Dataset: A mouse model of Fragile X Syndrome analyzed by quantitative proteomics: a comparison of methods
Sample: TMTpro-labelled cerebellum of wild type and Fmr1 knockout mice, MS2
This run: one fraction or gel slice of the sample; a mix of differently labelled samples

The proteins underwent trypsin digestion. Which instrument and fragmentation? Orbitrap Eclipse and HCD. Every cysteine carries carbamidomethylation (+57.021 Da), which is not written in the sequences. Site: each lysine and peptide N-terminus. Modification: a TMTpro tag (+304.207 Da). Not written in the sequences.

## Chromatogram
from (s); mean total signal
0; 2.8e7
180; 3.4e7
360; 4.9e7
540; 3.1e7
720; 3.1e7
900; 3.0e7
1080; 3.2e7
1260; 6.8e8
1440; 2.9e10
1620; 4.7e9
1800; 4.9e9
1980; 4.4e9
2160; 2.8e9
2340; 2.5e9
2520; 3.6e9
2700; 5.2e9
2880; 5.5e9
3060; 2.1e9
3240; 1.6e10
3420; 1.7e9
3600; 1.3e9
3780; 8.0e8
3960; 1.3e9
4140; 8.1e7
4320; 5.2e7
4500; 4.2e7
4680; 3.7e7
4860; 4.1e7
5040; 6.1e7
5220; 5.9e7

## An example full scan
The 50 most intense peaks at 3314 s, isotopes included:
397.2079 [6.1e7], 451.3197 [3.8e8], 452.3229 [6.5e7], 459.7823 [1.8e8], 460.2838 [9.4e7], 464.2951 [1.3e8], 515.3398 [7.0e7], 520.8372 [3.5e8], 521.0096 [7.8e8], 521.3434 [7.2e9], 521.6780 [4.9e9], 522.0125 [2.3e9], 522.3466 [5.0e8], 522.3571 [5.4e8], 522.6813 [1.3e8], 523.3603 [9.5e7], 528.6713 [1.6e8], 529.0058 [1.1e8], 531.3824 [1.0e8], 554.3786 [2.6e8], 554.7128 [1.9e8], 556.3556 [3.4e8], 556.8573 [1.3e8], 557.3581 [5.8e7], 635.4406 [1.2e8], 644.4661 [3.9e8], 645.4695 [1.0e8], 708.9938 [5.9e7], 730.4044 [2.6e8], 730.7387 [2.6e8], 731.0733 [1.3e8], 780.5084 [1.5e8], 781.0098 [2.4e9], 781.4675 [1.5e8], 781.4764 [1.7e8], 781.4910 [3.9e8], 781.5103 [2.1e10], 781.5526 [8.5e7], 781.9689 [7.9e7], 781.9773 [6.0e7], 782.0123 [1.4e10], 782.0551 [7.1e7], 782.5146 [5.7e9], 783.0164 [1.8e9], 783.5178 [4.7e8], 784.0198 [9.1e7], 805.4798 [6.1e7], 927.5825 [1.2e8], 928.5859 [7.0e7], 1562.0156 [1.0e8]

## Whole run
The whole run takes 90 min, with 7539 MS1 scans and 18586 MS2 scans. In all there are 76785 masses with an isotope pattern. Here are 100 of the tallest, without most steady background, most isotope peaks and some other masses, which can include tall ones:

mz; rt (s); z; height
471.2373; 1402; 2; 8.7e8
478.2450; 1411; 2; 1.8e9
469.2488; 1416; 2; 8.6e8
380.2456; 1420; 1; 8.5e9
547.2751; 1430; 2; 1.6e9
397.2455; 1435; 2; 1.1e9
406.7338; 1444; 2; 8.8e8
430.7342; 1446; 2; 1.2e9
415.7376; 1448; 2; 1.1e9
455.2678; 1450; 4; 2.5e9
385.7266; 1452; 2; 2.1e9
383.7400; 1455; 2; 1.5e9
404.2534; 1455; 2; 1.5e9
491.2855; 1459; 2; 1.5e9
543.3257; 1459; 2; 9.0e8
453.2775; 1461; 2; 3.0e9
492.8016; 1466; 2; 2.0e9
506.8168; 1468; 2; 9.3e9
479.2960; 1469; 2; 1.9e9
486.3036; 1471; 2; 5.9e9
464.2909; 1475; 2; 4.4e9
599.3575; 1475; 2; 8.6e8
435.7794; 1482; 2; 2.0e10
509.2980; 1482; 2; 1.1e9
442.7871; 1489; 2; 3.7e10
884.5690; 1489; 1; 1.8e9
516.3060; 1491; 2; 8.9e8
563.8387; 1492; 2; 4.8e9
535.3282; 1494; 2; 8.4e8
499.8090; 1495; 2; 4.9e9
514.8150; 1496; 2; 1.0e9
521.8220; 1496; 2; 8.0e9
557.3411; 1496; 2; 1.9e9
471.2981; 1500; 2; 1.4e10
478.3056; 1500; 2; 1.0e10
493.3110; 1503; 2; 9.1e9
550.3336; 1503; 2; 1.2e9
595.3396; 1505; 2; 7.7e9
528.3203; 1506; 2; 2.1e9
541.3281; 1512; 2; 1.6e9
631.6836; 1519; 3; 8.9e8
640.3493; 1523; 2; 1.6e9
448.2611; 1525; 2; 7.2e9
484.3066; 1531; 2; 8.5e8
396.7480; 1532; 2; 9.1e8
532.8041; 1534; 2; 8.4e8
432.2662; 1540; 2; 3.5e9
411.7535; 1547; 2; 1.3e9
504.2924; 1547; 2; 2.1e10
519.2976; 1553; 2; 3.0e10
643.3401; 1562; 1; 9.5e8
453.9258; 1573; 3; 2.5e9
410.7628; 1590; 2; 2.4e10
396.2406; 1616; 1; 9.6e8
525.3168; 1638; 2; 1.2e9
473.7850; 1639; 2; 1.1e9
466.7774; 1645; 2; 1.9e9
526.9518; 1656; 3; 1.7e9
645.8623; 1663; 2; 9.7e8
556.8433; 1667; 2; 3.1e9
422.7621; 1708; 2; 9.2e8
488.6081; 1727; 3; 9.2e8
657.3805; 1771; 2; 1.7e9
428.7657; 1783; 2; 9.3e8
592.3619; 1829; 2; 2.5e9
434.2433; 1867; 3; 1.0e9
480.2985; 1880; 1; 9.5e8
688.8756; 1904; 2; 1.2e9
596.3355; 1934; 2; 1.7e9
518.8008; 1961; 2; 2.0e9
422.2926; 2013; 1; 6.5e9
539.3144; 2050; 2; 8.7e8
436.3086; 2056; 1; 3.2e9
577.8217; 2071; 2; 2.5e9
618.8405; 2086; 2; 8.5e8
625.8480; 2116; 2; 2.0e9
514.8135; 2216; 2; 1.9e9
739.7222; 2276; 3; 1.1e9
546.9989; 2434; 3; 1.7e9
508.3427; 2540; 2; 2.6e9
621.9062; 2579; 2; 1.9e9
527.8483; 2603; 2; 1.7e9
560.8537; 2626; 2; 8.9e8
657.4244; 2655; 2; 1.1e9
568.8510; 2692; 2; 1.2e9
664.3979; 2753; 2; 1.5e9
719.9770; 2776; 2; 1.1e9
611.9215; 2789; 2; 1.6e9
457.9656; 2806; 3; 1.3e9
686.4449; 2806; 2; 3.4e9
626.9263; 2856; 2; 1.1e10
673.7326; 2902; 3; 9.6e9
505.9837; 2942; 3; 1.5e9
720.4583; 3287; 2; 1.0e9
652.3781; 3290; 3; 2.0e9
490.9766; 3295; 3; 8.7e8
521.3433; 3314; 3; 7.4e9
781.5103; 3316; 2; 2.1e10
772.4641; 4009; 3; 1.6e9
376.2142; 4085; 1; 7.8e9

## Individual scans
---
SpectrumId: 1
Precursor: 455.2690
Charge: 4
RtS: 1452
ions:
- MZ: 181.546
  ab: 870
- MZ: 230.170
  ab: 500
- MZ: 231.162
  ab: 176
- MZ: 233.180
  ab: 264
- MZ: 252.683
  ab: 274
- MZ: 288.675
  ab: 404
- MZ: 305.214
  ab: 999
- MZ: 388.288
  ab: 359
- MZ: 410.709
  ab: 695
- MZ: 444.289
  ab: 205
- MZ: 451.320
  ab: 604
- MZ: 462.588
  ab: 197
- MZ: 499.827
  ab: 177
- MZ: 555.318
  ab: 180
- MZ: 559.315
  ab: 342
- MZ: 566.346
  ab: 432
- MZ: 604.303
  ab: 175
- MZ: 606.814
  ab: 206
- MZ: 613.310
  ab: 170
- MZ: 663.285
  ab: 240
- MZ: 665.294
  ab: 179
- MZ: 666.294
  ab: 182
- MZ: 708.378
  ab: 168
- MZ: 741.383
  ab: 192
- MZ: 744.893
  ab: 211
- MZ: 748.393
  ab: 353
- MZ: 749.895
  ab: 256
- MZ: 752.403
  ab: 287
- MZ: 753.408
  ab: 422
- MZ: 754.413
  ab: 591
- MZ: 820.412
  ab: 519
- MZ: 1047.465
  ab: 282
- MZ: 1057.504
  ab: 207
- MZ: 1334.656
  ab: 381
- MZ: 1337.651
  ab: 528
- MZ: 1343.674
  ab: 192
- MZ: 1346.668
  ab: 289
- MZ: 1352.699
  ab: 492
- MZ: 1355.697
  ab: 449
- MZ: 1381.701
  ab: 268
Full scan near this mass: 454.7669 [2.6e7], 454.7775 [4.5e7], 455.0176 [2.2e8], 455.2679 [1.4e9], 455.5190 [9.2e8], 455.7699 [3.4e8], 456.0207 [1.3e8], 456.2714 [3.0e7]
Peptide candidates: {"RDEDKDK": 0.99}
Explained peaks: 451.32: y(1), 566.35: y(2), 499.83: y(3)(2+), 231.16: b(1)(2+), 288.68: b(2)(2+), 820.41: b(4), 410.71: b(4)(2+), 559.32: b(2)-17, 305.21: intact tag

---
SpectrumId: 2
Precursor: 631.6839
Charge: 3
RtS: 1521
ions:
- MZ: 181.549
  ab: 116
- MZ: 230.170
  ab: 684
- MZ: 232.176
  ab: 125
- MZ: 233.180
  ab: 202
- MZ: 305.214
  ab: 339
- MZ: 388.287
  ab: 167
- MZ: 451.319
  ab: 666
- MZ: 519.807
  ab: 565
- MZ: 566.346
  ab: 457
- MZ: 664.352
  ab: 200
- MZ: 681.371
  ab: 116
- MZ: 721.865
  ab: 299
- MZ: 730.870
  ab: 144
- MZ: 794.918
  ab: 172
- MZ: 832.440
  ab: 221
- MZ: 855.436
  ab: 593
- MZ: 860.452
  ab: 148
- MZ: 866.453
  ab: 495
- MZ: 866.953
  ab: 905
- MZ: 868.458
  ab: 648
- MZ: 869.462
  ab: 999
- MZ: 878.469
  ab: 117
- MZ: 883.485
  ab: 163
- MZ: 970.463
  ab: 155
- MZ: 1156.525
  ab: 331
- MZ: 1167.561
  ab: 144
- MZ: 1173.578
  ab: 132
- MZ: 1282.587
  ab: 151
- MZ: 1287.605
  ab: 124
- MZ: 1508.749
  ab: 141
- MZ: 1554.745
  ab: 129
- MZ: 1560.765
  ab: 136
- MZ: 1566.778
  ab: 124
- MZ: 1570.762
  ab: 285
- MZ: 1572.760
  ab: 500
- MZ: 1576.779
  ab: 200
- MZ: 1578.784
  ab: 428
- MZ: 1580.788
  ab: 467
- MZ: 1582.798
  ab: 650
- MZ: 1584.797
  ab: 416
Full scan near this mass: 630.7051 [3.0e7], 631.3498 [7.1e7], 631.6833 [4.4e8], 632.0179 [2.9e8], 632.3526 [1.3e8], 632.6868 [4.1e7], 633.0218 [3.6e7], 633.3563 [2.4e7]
Peptide candidates: {"KGEDSSDDK": 0.99}
Explained peaks: 451.32: y(1), 566.35: y(2), 681.37: y(3), 855.44: y(5), 970.46: y(6), 1156.53: y(8), 519.81: b(4)(2+), 664.35: b(7)(2+), 721.87: b(8)(2+), 305.21: intact tag

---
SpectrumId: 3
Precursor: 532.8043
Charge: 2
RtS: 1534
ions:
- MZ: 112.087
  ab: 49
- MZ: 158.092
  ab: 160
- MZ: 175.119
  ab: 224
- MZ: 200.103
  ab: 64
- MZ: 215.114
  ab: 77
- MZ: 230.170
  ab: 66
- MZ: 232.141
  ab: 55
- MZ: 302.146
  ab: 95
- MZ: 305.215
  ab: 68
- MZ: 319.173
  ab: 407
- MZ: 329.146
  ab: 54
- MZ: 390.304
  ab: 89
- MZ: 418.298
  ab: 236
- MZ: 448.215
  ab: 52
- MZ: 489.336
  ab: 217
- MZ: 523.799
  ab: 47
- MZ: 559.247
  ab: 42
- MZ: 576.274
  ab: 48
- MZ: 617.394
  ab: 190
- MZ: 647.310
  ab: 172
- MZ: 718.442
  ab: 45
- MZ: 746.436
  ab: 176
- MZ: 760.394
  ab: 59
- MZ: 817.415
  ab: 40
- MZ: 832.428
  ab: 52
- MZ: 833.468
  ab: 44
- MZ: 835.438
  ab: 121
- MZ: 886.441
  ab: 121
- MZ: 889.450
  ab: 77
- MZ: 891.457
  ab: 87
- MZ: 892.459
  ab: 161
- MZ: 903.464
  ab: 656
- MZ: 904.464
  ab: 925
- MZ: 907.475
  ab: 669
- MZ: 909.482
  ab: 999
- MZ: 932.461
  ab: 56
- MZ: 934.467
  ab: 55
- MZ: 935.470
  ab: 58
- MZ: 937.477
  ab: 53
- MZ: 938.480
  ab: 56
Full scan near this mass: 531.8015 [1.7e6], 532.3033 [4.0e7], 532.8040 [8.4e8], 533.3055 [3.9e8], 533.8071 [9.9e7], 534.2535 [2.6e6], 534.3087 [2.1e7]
Peptide candidates: {"LAQESGR": 0.99}
Explained peaks: 175.12: y(1), 232.14: y(2), 319.17: y(3), 448.22: y(4), 576.27: y(5), 647.31: y(6), 418.30: b(1), 489.34: b(2), 617.39: b(3), 746.44: b(4), 833.47: b(5), 158.09: y(1)-17, 215.11: y(2)-17, 302.15: y(3)-17, 559.25: y(5)-17, 390.30: a(1), 718.44: a(4), 523.80: parent-18(2+), 329.15: AQE internal, 112.09: R-17 immonium, 305.22: intact tag

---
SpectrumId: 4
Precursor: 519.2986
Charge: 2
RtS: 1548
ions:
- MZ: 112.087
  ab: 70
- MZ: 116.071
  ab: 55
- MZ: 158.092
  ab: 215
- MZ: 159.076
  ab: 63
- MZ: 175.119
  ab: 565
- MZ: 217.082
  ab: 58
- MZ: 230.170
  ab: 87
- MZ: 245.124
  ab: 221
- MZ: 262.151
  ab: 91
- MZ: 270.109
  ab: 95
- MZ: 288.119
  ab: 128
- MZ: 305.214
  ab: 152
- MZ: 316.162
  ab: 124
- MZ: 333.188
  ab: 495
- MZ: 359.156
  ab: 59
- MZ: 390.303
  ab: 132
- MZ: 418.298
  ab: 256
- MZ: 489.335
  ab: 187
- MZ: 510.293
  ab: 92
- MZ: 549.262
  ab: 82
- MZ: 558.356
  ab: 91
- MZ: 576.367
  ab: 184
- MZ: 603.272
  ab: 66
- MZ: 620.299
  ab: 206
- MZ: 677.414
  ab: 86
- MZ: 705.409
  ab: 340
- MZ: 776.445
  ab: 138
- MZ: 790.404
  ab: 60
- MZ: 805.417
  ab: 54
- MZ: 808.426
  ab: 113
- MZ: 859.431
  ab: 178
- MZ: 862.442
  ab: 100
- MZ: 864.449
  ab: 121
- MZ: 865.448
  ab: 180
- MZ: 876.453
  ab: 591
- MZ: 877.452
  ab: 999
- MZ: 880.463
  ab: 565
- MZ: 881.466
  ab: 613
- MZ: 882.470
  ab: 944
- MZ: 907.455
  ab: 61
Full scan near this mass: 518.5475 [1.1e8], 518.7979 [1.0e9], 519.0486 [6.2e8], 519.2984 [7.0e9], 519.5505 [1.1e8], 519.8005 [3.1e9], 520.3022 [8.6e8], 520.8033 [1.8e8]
Peptide candidates: {"IASEASR": 0.99}
Explained peaks: 175.12: y(1), 262.15: y(2), 333.19: y(3), 549.26: y(5), 620.30: y(6), 418.30: b(1), 489.34: b(2), 576.37: b(3), 705.41: b(4), 776.45: b(5), 158.09: y(1)-17, 245.12: y(2)-17, 316.16: y(3)-17, 603.27: y(6)-17, 558.36: b(3)-18, 390.30: a(1), 677.41: a(4), 510.29: parent-18(2+), 270.11: ASE-18 internal, 288.12: ASE internal, 359.16: ASEA internal, 112.09: R-17 immonium, 305.21: intact tag

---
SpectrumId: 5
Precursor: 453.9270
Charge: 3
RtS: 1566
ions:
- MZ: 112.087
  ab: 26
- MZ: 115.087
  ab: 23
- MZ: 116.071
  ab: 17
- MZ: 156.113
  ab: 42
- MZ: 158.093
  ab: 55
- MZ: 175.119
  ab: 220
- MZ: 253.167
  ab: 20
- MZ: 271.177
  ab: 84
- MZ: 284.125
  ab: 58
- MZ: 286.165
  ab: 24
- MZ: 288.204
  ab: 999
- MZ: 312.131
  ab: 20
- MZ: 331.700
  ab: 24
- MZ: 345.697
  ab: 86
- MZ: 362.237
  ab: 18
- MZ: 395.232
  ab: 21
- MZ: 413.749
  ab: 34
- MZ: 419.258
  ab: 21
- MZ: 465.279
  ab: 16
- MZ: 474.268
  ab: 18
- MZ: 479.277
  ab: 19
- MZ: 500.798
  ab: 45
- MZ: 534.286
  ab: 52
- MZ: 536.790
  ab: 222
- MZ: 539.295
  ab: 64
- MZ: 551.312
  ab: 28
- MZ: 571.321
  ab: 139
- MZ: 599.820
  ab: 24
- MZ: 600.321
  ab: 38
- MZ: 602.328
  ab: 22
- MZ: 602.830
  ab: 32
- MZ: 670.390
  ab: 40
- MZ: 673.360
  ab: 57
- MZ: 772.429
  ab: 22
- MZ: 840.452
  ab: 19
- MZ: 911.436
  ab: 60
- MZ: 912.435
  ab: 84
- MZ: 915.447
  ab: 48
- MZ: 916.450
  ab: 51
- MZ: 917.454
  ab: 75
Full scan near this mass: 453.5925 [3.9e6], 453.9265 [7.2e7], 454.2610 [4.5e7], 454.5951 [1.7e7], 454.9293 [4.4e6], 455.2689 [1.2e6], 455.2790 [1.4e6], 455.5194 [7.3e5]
Peptide candidates: {"GGDRVPADLR": 0.60, "GGDRVPADIR": 0.35}
The I/L forms fit the peaks equally well.
Explained peaks, taking the likeliest candidate: 175.12: y(1), 288.20: y(2), 474.27: y(4), 571.32: y(5), 286.17: y(5)(2+), 670.39: y(6), 413.75: y(7)(2+), 362.24: b(1), 419.26: b(2), 534.29: b(3), 345.70: b(4)(2+), 395.23: b(5)(2+), 479.28: b(7)(2+), 536.79: b(8)(2+), 158.09: y(1)-17, 271.18: y(2)-17, 673.36: b(4)-17, 772.43: b(5)-17, 284.13: PAD internal, 112.09: R-17 immonium

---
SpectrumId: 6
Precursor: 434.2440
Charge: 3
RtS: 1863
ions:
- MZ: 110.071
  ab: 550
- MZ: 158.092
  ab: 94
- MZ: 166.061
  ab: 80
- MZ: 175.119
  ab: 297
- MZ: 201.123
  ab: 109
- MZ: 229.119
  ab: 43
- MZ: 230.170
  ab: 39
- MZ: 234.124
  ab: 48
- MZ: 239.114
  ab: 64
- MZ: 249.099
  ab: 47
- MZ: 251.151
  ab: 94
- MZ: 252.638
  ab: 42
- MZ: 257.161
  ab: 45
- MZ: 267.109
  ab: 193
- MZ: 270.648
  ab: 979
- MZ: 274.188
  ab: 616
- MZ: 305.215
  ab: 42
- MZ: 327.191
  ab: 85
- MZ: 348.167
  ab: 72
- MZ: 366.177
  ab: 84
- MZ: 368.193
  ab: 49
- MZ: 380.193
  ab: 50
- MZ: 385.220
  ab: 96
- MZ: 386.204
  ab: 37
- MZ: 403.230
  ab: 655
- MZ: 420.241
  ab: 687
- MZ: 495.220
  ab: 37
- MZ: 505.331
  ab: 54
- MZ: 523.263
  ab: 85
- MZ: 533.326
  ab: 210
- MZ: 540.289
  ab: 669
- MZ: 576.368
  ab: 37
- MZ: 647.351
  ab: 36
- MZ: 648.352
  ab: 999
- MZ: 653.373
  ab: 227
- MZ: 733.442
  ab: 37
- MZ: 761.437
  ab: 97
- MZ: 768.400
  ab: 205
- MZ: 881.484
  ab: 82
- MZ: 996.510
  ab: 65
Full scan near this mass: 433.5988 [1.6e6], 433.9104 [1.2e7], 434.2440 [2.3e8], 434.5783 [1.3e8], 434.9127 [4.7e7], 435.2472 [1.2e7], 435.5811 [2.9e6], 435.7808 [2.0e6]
Peptide candidates: {"DIDIHEVR": 0.99}
Explained peaks: 175.12: y(1), 274.19: y(2), 403.23: y(3), 540.29: y(4), 270.65: y(4)(2+), 653.37: y(5), 327.19: y(5)(2+), 768.40: y(6), 881.48: y(7), 420.24: b(1), 533.33: b(2), 648.35: b(3), 761.44: b(4), 158.09: y(1)-17, 257.16: y(2)-17, 385.22: y(3)-18, 386.20: y(3)-17, 523.26: y(4)-17, 505.33: a(2), 733.44: a(4), 201.12: ID-28 internal, 229.12: ID internal, 239.11: HE-28 internal, 249.10: HE-18 internal, 251.15: IH internal, 267.11: HE internal, 366.18: DIH internal, 380.19: IHE internal, 495.22: DIHE internal, 110.07: H immonium, 305.22: intact tag

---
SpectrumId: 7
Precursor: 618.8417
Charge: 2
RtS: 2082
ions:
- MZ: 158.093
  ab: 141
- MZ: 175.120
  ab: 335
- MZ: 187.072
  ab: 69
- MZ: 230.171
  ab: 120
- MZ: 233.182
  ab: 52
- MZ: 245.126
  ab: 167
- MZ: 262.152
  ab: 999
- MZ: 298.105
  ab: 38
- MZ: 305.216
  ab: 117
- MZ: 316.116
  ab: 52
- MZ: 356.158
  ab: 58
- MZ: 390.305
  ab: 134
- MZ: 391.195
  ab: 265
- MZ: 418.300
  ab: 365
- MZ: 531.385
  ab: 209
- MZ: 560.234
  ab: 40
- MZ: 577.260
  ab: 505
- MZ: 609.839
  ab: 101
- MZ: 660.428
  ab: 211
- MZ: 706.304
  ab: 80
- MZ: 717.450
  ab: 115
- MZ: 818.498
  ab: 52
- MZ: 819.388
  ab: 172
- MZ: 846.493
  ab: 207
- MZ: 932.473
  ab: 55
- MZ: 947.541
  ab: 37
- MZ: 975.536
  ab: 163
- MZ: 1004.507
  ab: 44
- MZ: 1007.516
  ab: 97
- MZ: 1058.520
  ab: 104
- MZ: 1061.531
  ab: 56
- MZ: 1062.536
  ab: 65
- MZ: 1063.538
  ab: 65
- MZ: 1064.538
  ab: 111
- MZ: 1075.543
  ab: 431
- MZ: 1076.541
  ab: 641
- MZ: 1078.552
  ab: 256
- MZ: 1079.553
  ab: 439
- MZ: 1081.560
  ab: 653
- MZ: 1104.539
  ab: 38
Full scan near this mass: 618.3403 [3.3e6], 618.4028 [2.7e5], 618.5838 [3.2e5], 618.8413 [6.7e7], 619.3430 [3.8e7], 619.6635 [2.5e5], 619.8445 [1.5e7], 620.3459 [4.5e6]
Peptide candidates: {"LLEGEESR": 0.99}
Explained peaks: 175.12: y(1), 262.15: y(2), 391.20: y(3), 577.26: y(5), 706.30: y(6), 819.39: y(7), 418.30: b(1), 531.39: b(2), 660.43: b(3), 717.45: b(4), 846.49: b(5), 975.54: b(6), 158.09: y(1)-17, 245.13: y(2)-17, 560.23: y(5)-17, 390.31: a(1), 818.50: a(5), 947.54: a(6), 609.84: parent-18(2+), 187.07: EG internal, 298.11: EGE-18 internal, 316.12: EGE internal, 305.22: intact tag

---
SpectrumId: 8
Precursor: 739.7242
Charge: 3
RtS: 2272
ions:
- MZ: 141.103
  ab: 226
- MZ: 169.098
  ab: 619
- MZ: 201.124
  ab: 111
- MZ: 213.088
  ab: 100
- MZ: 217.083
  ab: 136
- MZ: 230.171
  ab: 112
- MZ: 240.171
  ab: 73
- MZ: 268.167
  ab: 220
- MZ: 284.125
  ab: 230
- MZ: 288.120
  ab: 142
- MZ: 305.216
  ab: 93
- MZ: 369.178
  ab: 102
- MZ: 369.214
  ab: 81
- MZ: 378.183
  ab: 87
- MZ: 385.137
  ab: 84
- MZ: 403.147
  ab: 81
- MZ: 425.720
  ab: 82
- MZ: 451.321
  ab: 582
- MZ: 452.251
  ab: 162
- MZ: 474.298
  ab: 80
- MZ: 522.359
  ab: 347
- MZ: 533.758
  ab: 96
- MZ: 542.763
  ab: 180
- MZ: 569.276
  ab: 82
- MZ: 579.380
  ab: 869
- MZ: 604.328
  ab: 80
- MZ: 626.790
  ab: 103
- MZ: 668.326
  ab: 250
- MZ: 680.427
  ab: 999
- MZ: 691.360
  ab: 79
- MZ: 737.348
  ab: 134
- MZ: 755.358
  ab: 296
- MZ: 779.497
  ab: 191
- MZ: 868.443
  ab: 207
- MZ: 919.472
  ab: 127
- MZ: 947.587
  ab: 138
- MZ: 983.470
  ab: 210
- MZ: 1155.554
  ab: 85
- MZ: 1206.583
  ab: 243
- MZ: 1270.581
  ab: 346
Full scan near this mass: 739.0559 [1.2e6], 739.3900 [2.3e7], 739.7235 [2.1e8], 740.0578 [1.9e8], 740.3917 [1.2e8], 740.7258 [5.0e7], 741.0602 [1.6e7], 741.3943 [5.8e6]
Peptide candidates: {"M(+15.99)SESLDTADPAVTGAK": 0.99}
Explained peaks: 451.32: y(1), 522.36: y(2), 579.38: y(3), 680.43: y(4), 779.50: y(5), 947.59: y(7), 474.30: y(7)(2+), 452.25: b(1), 668.33: b(3), 755.36: b(4), 868.44: b(5), 983.47: b(6), 1155.55: b(8), 1270.58: b(9), 604.33: b(3)-64, 691.36: b(4)-64, 737.35: b(4)-18, 919.47: b(6)-64, 1206.58: b(9)-64, 141.10: PA-28 internal, 169.10: PA internal, 201.12: SL internal, 213.09: DP internal, 217.08: SE internal, 268.17: PAV internal, 284.13: ADP internal, 288.12: DTA internal, 369.21: PAVT internal, 403.15: DTAD internal, 305.22: intact tag

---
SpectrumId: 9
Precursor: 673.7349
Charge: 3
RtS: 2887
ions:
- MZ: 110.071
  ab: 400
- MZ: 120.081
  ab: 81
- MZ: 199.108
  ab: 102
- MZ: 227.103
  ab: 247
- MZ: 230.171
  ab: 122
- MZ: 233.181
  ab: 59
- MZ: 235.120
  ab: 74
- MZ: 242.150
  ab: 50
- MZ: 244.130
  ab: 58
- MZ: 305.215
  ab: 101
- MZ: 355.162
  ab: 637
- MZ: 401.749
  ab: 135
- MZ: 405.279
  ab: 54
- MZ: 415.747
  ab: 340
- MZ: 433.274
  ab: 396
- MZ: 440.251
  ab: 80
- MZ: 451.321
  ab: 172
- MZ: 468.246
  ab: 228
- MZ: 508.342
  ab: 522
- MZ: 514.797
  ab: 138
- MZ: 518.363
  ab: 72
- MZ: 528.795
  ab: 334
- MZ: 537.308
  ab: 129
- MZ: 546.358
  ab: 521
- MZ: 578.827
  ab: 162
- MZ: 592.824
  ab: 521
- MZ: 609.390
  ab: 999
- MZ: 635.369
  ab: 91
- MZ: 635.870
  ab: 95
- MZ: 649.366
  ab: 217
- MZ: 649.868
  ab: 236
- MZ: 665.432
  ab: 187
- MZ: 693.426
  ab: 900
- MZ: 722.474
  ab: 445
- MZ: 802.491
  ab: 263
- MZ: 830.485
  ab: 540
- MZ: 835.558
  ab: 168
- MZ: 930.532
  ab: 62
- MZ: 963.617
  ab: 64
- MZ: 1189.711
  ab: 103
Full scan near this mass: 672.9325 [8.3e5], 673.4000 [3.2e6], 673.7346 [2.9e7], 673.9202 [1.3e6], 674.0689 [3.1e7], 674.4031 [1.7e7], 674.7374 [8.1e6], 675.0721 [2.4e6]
Peptide candidates: {"QLFHPEQLITGK": 0.99}
Explained peaks: 451.32: y(1), 508.34: y(2), 609.39: y(3), 722.47: y(4), 835.56: y(5), 963.62: y(6), 1189.71: y(8), 433.27: b(1), 546.36: b(2), 693.43: b(3), 830.49: b(4), 415.75: b(4)(2+), 528.80: b(6)(2+), 592.82: b(7)(2+), 649.37: b(8)(2+), 405.28: a(1), 518.36: a(2), 665.43: a(3), 802.49: a(4), 199.11: PE-28 internal, 227.10: PE internal, 235.12: HP internal, 242.15: QL internal, 355.16: PEQ internal, 468.25: PEQL internal, 110.07: H immonium, 120.08: F immonium, 305.22: intact tag, 649.87: b(8)(2+) isotope

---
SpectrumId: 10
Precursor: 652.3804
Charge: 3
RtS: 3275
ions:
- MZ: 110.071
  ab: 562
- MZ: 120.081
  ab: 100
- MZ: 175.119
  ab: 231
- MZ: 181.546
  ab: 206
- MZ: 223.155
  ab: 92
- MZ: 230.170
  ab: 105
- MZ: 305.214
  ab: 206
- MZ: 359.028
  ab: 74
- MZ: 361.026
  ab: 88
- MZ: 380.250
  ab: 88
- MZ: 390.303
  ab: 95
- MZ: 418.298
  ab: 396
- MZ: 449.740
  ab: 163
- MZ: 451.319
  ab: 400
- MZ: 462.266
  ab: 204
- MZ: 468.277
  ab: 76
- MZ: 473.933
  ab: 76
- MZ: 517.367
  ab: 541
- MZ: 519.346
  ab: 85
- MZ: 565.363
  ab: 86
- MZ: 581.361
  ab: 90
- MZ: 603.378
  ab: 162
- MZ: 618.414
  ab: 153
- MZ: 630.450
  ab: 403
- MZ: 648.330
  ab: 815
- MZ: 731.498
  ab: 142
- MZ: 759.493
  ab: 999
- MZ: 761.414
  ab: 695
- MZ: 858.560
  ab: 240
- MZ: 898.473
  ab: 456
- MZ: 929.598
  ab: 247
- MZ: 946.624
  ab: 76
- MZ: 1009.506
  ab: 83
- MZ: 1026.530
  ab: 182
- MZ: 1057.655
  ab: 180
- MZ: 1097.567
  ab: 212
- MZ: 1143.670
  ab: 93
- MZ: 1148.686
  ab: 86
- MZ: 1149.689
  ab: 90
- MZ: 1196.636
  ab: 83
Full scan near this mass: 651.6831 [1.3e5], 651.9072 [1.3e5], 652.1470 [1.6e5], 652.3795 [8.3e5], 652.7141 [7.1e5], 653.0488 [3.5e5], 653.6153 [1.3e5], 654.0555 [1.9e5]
Peptide candidates: {"LVLEVAQHLGESTVR": 0.99}
Explained peaks: 175.12: y(1), 462.27: y(4), 648.33: y(6), 761.41: y(7), 898.47: y(8), 449.74: y(8)(2+), 1026.53: y(9), 1097.57: y(10), 1196.64: y(11), 418.30: b(1), 517.37: b(2), 630.45: b(3), 759.49: b(4), 858.56: b(5), 929.60: b(6), 1057.66: b(7), 1009.51: y(9)-17, 390.30: a(1), 731.50: a(4), 110.07: H immonium, 305.21: intact tag

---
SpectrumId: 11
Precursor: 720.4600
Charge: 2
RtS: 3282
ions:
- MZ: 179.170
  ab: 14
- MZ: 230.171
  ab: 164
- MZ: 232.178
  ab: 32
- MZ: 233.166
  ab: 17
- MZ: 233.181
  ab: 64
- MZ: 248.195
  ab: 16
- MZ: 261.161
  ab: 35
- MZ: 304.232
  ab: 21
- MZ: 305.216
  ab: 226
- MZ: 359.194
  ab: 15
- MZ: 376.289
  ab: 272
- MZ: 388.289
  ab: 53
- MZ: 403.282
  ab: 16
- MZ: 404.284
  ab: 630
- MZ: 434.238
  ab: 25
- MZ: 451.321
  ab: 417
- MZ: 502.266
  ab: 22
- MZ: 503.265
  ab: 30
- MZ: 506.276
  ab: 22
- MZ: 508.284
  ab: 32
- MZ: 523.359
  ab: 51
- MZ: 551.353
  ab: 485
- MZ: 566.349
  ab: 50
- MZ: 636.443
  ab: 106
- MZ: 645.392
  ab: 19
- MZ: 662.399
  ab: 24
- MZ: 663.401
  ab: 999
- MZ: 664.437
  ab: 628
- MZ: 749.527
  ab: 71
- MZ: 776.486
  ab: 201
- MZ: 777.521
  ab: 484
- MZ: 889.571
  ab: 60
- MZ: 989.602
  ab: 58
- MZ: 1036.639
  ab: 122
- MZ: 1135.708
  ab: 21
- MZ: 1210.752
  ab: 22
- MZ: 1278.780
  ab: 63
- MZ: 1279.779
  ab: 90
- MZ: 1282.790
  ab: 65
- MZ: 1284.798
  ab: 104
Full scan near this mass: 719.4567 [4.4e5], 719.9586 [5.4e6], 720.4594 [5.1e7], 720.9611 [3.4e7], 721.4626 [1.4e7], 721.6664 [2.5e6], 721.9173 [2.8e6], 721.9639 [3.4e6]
Peptide candidates: {"VFLLPDK": 0.99}
Explained peaks: 451.32: y(1), 566.35: y(2), 663.40: y(3), 776.49: y(4), 889.57: y(5), 1036.64: y(6), 404.28: b(1), 551.35: b(2), 664.44: b(3), 777.52: b(4), 989.60: b(6), 645.39: y(3)-18, 376.29: a(1), 523.36: a(2), 636.44: a(3), 749.53: a(4), 233.17: FL-28 internal, 261.16: FL internal, 305.22: intact tag

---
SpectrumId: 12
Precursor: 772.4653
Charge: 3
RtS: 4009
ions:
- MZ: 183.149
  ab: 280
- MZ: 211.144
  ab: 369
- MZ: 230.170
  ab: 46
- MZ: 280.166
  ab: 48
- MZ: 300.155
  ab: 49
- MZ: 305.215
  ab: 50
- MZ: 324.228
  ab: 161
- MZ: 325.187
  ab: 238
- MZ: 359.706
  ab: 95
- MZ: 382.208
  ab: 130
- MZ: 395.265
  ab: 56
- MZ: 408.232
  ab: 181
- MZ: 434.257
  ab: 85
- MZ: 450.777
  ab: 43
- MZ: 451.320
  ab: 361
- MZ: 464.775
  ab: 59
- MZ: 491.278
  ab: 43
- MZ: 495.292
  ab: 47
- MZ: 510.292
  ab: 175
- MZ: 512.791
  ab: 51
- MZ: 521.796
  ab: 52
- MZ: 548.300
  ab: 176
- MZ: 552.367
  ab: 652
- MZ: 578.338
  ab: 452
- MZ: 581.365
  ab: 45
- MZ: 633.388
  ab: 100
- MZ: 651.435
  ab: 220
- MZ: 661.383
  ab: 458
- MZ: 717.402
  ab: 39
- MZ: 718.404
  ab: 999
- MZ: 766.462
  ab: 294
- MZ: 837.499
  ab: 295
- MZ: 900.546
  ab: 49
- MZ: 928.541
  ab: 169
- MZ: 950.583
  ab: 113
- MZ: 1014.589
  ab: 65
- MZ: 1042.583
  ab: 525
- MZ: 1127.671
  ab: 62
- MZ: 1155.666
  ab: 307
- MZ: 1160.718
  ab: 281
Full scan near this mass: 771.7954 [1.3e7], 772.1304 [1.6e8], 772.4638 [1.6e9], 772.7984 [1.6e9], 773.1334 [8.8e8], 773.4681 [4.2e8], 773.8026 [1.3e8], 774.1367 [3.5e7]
Peptide candidates: {"EGGLGPLNIPLLADVTK": 0.99}
Explained peaks: 451.32: y(1), 552.37: y(2), 651.44: y(3), 766.46: y(4), 837.50: y(5), 950.58: y(6), 1160.72: y(8), 434.26: b(1), 491.28: b(2), 548.30: b(3), 661.38: b(4), 718.40: b(5), 928.54: b(7), 1042.58: b(8), 1155.67: b(9), 633.39: a(4), 900.55: a(7), 1014.59: a(8), 1127.67: a(9), 183.15: PL-28 internal, 211.14: PL internal, 300.16: LAD internal, 324.23: IPL internal, 325.19: PLN internal, 382.21: GPLN internal, 395.27: PLLA internal, 510.29: PLLAD internal, 305.22: intact tag

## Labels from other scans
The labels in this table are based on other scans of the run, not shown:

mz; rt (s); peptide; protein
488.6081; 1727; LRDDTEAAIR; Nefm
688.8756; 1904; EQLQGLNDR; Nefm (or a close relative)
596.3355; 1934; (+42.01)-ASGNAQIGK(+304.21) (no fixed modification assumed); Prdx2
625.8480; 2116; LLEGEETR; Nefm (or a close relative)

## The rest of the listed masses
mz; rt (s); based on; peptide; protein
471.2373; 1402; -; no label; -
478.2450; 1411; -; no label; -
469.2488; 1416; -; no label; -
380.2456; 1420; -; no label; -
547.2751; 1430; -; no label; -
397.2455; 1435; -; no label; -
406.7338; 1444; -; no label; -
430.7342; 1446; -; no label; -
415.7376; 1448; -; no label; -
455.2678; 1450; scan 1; RDEDKDK; Atp1b1
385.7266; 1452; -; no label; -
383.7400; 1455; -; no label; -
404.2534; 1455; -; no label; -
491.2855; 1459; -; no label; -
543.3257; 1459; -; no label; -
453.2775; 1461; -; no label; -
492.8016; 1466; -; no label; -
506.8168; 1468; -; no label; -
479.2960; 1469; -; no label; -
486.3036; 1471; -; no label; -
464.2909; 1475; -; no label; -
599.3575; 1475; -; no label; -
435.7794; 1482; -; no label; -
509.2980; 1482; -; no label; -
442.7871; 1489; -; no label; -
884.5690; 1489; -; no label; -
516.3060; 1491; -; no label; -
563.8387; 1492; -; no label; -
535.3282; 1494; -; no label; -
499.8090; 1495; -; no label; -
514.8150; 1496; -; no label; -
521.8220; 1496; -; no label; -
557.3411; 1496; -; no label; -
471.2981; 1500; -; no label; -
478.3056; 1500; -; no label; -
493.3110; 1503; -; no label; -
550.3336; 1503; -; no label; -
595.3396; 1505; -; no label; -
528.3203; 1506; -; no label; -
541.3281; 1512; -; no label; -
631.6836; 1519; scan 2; KGEDSSDDK; Nefm
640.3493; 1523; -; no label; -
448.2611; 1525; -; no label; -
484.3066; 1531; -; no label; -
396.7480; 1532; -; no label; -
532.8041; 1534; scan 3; LAQESGR; Idh3g
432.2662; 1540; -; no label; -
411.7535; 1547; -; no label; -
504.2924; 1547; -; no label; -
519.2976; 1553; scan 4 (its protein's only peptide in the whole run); IASEASR; H2bc7 (or a close relative) (rests on one peptide)
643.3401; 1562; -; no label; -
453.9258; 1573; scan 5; GGDRVPADLR (I or L uncertain); Atp1a3 (or a close relative)
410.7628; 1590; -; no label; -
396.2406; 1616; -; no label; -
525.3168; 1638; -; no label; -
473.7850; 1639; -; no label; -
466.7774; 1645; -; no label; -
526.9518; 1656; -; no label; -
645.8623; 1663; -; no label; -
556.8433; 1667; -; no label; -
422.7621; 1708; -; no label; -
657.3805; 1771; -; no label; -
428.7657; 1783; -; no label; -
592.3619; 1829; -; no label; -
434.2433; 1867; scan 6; DIDIHEVR; Hnrnpu
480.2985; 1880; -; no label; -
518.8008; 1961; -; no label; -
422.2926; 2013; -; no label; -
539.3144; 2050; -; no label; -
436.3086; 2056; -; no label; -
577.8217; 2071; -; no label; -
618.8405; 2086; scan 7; LLEGEESR; Vim (or a close relative)
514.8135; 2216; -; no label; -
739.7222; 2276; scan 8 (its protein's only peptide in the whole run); M(+15.99)SESLDTADPAVTGAK; Rab3a (rests on one peptide)
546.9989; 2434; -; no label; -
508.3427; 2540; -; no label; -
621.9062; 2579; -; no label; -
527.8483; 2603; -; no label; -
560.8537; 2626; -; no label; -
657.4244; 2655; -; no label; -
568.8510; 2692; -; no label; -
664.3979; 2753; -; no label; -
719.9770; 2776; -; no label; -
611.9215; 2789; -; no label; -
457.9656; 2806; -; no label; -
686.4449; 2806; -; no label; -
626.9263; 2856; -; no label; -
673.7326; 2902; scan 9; QLFHPEQLITGK; Tuba1b (or a close relative)
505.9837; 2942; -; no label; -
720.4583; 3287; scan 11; VFLLPDK; Syt1 (or a close relative)
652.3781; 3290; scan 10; LVLEVAQHLGESTVR; Atp5f1b
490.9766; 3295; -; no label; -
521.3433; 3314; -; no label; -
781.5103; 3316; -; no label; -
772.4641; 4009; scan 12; EGGLGPLNIPLLADVTK; Prdx2
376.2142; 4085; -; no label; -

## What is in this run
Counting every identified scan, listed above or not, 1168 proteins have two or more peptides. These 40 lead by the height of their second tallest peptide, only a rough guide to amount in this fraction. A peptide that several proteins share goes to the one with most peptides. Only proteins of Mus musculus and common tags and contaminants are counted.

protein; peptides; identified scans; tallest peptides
Sodium/potassium-transporting ATPase subunit alpha-3 (Atp1a3, Q6PIC6); 5; 6; 3.0e9 2.5e9 1.3e7
Peroxiredoxin-2 (Prdx2, Q61171); 4; 9; 1.7e9 1.6e9 3.9e8
Neurofilament medium polypeptide (Nefm, P08553); 11; 13; 2.0e9 1.2e9 9.2e8
Heat shock cognate 71 kDa protein (Hspa8, P63017); 7; 10; 6.7e8 4.7e8 2.1e7
RNA binding motif protein, X-linked-like-1 (Rbmxl1, Q91VM5); 3; 3; 7.4e8 4.5e8 6.2e6
Myelin expression factor 2 (Myef2, Q8C854); 4; 5; 4.3e8 4.0e8 2.1e7
Calreticulin (Calr, P14211); 2; 2; 4.7e8 3.6e8
14-3-3 protein gamma (Ywhag, P61982); 7; 7; 2.4e9 3.5e8 1.1e7
Phosphoglycerate mutase 1 (Pgam1, Q9DBJ1); 4; 13; 7.8e8 3.4e8 3.7e7
Heterogeneous nuclear ribonucleoprotein K (Hnrnpk, P61979); 9; 9; 3.7e8 2.9e8 2.3e7
Tubulin alpha-1B chain (Tuba1b, P05213) (or a close relative); 13; 26; 9.6e9 2.8e8 3.7e7
Spectrin alpha chain, non-erythrocytic 1 (Sptan1, P16546); 22; 26; 2.6e8 2.5e8 2.1e8
Calmodulin regulator protein PCP4 (Pcp4, P63054); 4; 6; 5.1e8 2.5e8 4.4e7
Heterogeneous nuclear ribonucleoprotein U (Hnrnpu, Q8VEK3); 3; 3; 1.0e9 2.4e8 1.2e6
Band 4.1-like protein 3 (Epb41l3, Q9WV92); 4; 4; 2.0e8 2.0e8 5.2e7
Cytochrome b-c1 complex subunit 7 (Uqcrb, Q9D855); 4; 4; 3.0e8 2.0e8 1.6e8
Calmodulin-1 (Calm1, P0DP26); 3; 4; 2.2e8 2.0e8 1.7e8
Plasma membrane calcium-transporting ATPase 2 (Atp2b2, Q9R0K7); 6; 7; 6.6e8 1.8e8 9.1e7
Homer protein homolog 3 (Homer3, Q99JP6); 4; 5; 4.3e8 1.7e8 8.6e7
Inositol 1,4,5-trisphosphate-gated calcium channel ITPR1 (Itpr1, P11881); 19; 20; 2.5e8 1.5e8 8.6e7
Protein kinase C and casein kinase substrate in neurons protein 1 (Pacsin1, Q61644); 3; 3; 6.9e8 1.5e8 6.9e6
Calcium-transporting ATPase (Atp2b3, Q0VF55); 3; 3; 1.5e8 1.5e8 1.8e6
Microtubule-associated protein 1A (Map1a, Q9QYR6); 10; 11; 1.7e8 1.4e8 1.4e8
Transcription elongation factor A protein-like 5 (Tceal5, Q8CCT4); 4; 4; 3.9e8 1.4e8 6.6e7
Citrate synthase, mitochondrial (Cs, Q9CZU6); 8; 9; 3.2e8 1.3e8 9.2e6
Breast carcinoma-amplified sequence 1 homolog (Bcas1, Q80YN3); 3; 3; 1.8e8 1.3e8 4.7e6
Vesicle-fusing ATPase (Nsf, P46460); 7; 8; 3.8e8 1.2e8 1.2e8
Matrin-3 (Matr3, Q8K310); 5; 5; 2.6e8 1.2e8 1.7e6
Myosin-10 (Myh10, Q61879); 10; 11; 3.3e8 1.1e8 6.7e7
60 kDa heat shock protein, mitochondrial (Hspd1, P63038); 7; 8; 2.9e8 1.1e8 3.8e7
Ubiquitin-like modifier-activating enzyme 1 (Uba1, Q02053); 6; 6; 2.8e8 1.1e8 3.6e7
Hippocalcin-like protein 1 (Hpcal1, P62748); 4; 6; 2.2e8 1.0e8 3.5e7
Cytochrome b-c1 complex subunit 1, mitochondrial (Uqcrc1, Q9CZ13); 4; 5; 3.0e8 1.0e8 4.1e7
Non-POU domain-containing octamer-binding protein (Nono, Q99K48); 3; 3; 2.1e8 1.0e8 2.2e6
G protein-regulated inducer of neurite outgrowth 1 (Gprin1, Q3UNH4); 3; 3; 1.4e8 1.0e8 9.2e7
Transitional endoplasmic reticulum ATPase (Vcp, Q01853); 7; 7; 2.6e8 9.9e7 5.4e7
Spectrin beta chain, non-erythrocytic 1 (Sptbn1, Q62261); 16; 20; 1.4e8 9.2e7 5.0e7
Lamina-associated polypeptide 2, isoforms beta/delta/epsilon/gamma (Tmpo, Q61029); 2; 2; 1.6e8 9.2e7
Radixin (Rdx, P26043); 4; 4; 9.6e7 9.0e7 4.7e7
Ubiquitin carboxyl-terminal hydrolase 5 (Usp5, P56399); 9; 9; 1.0e8 8.9e7 1.8e7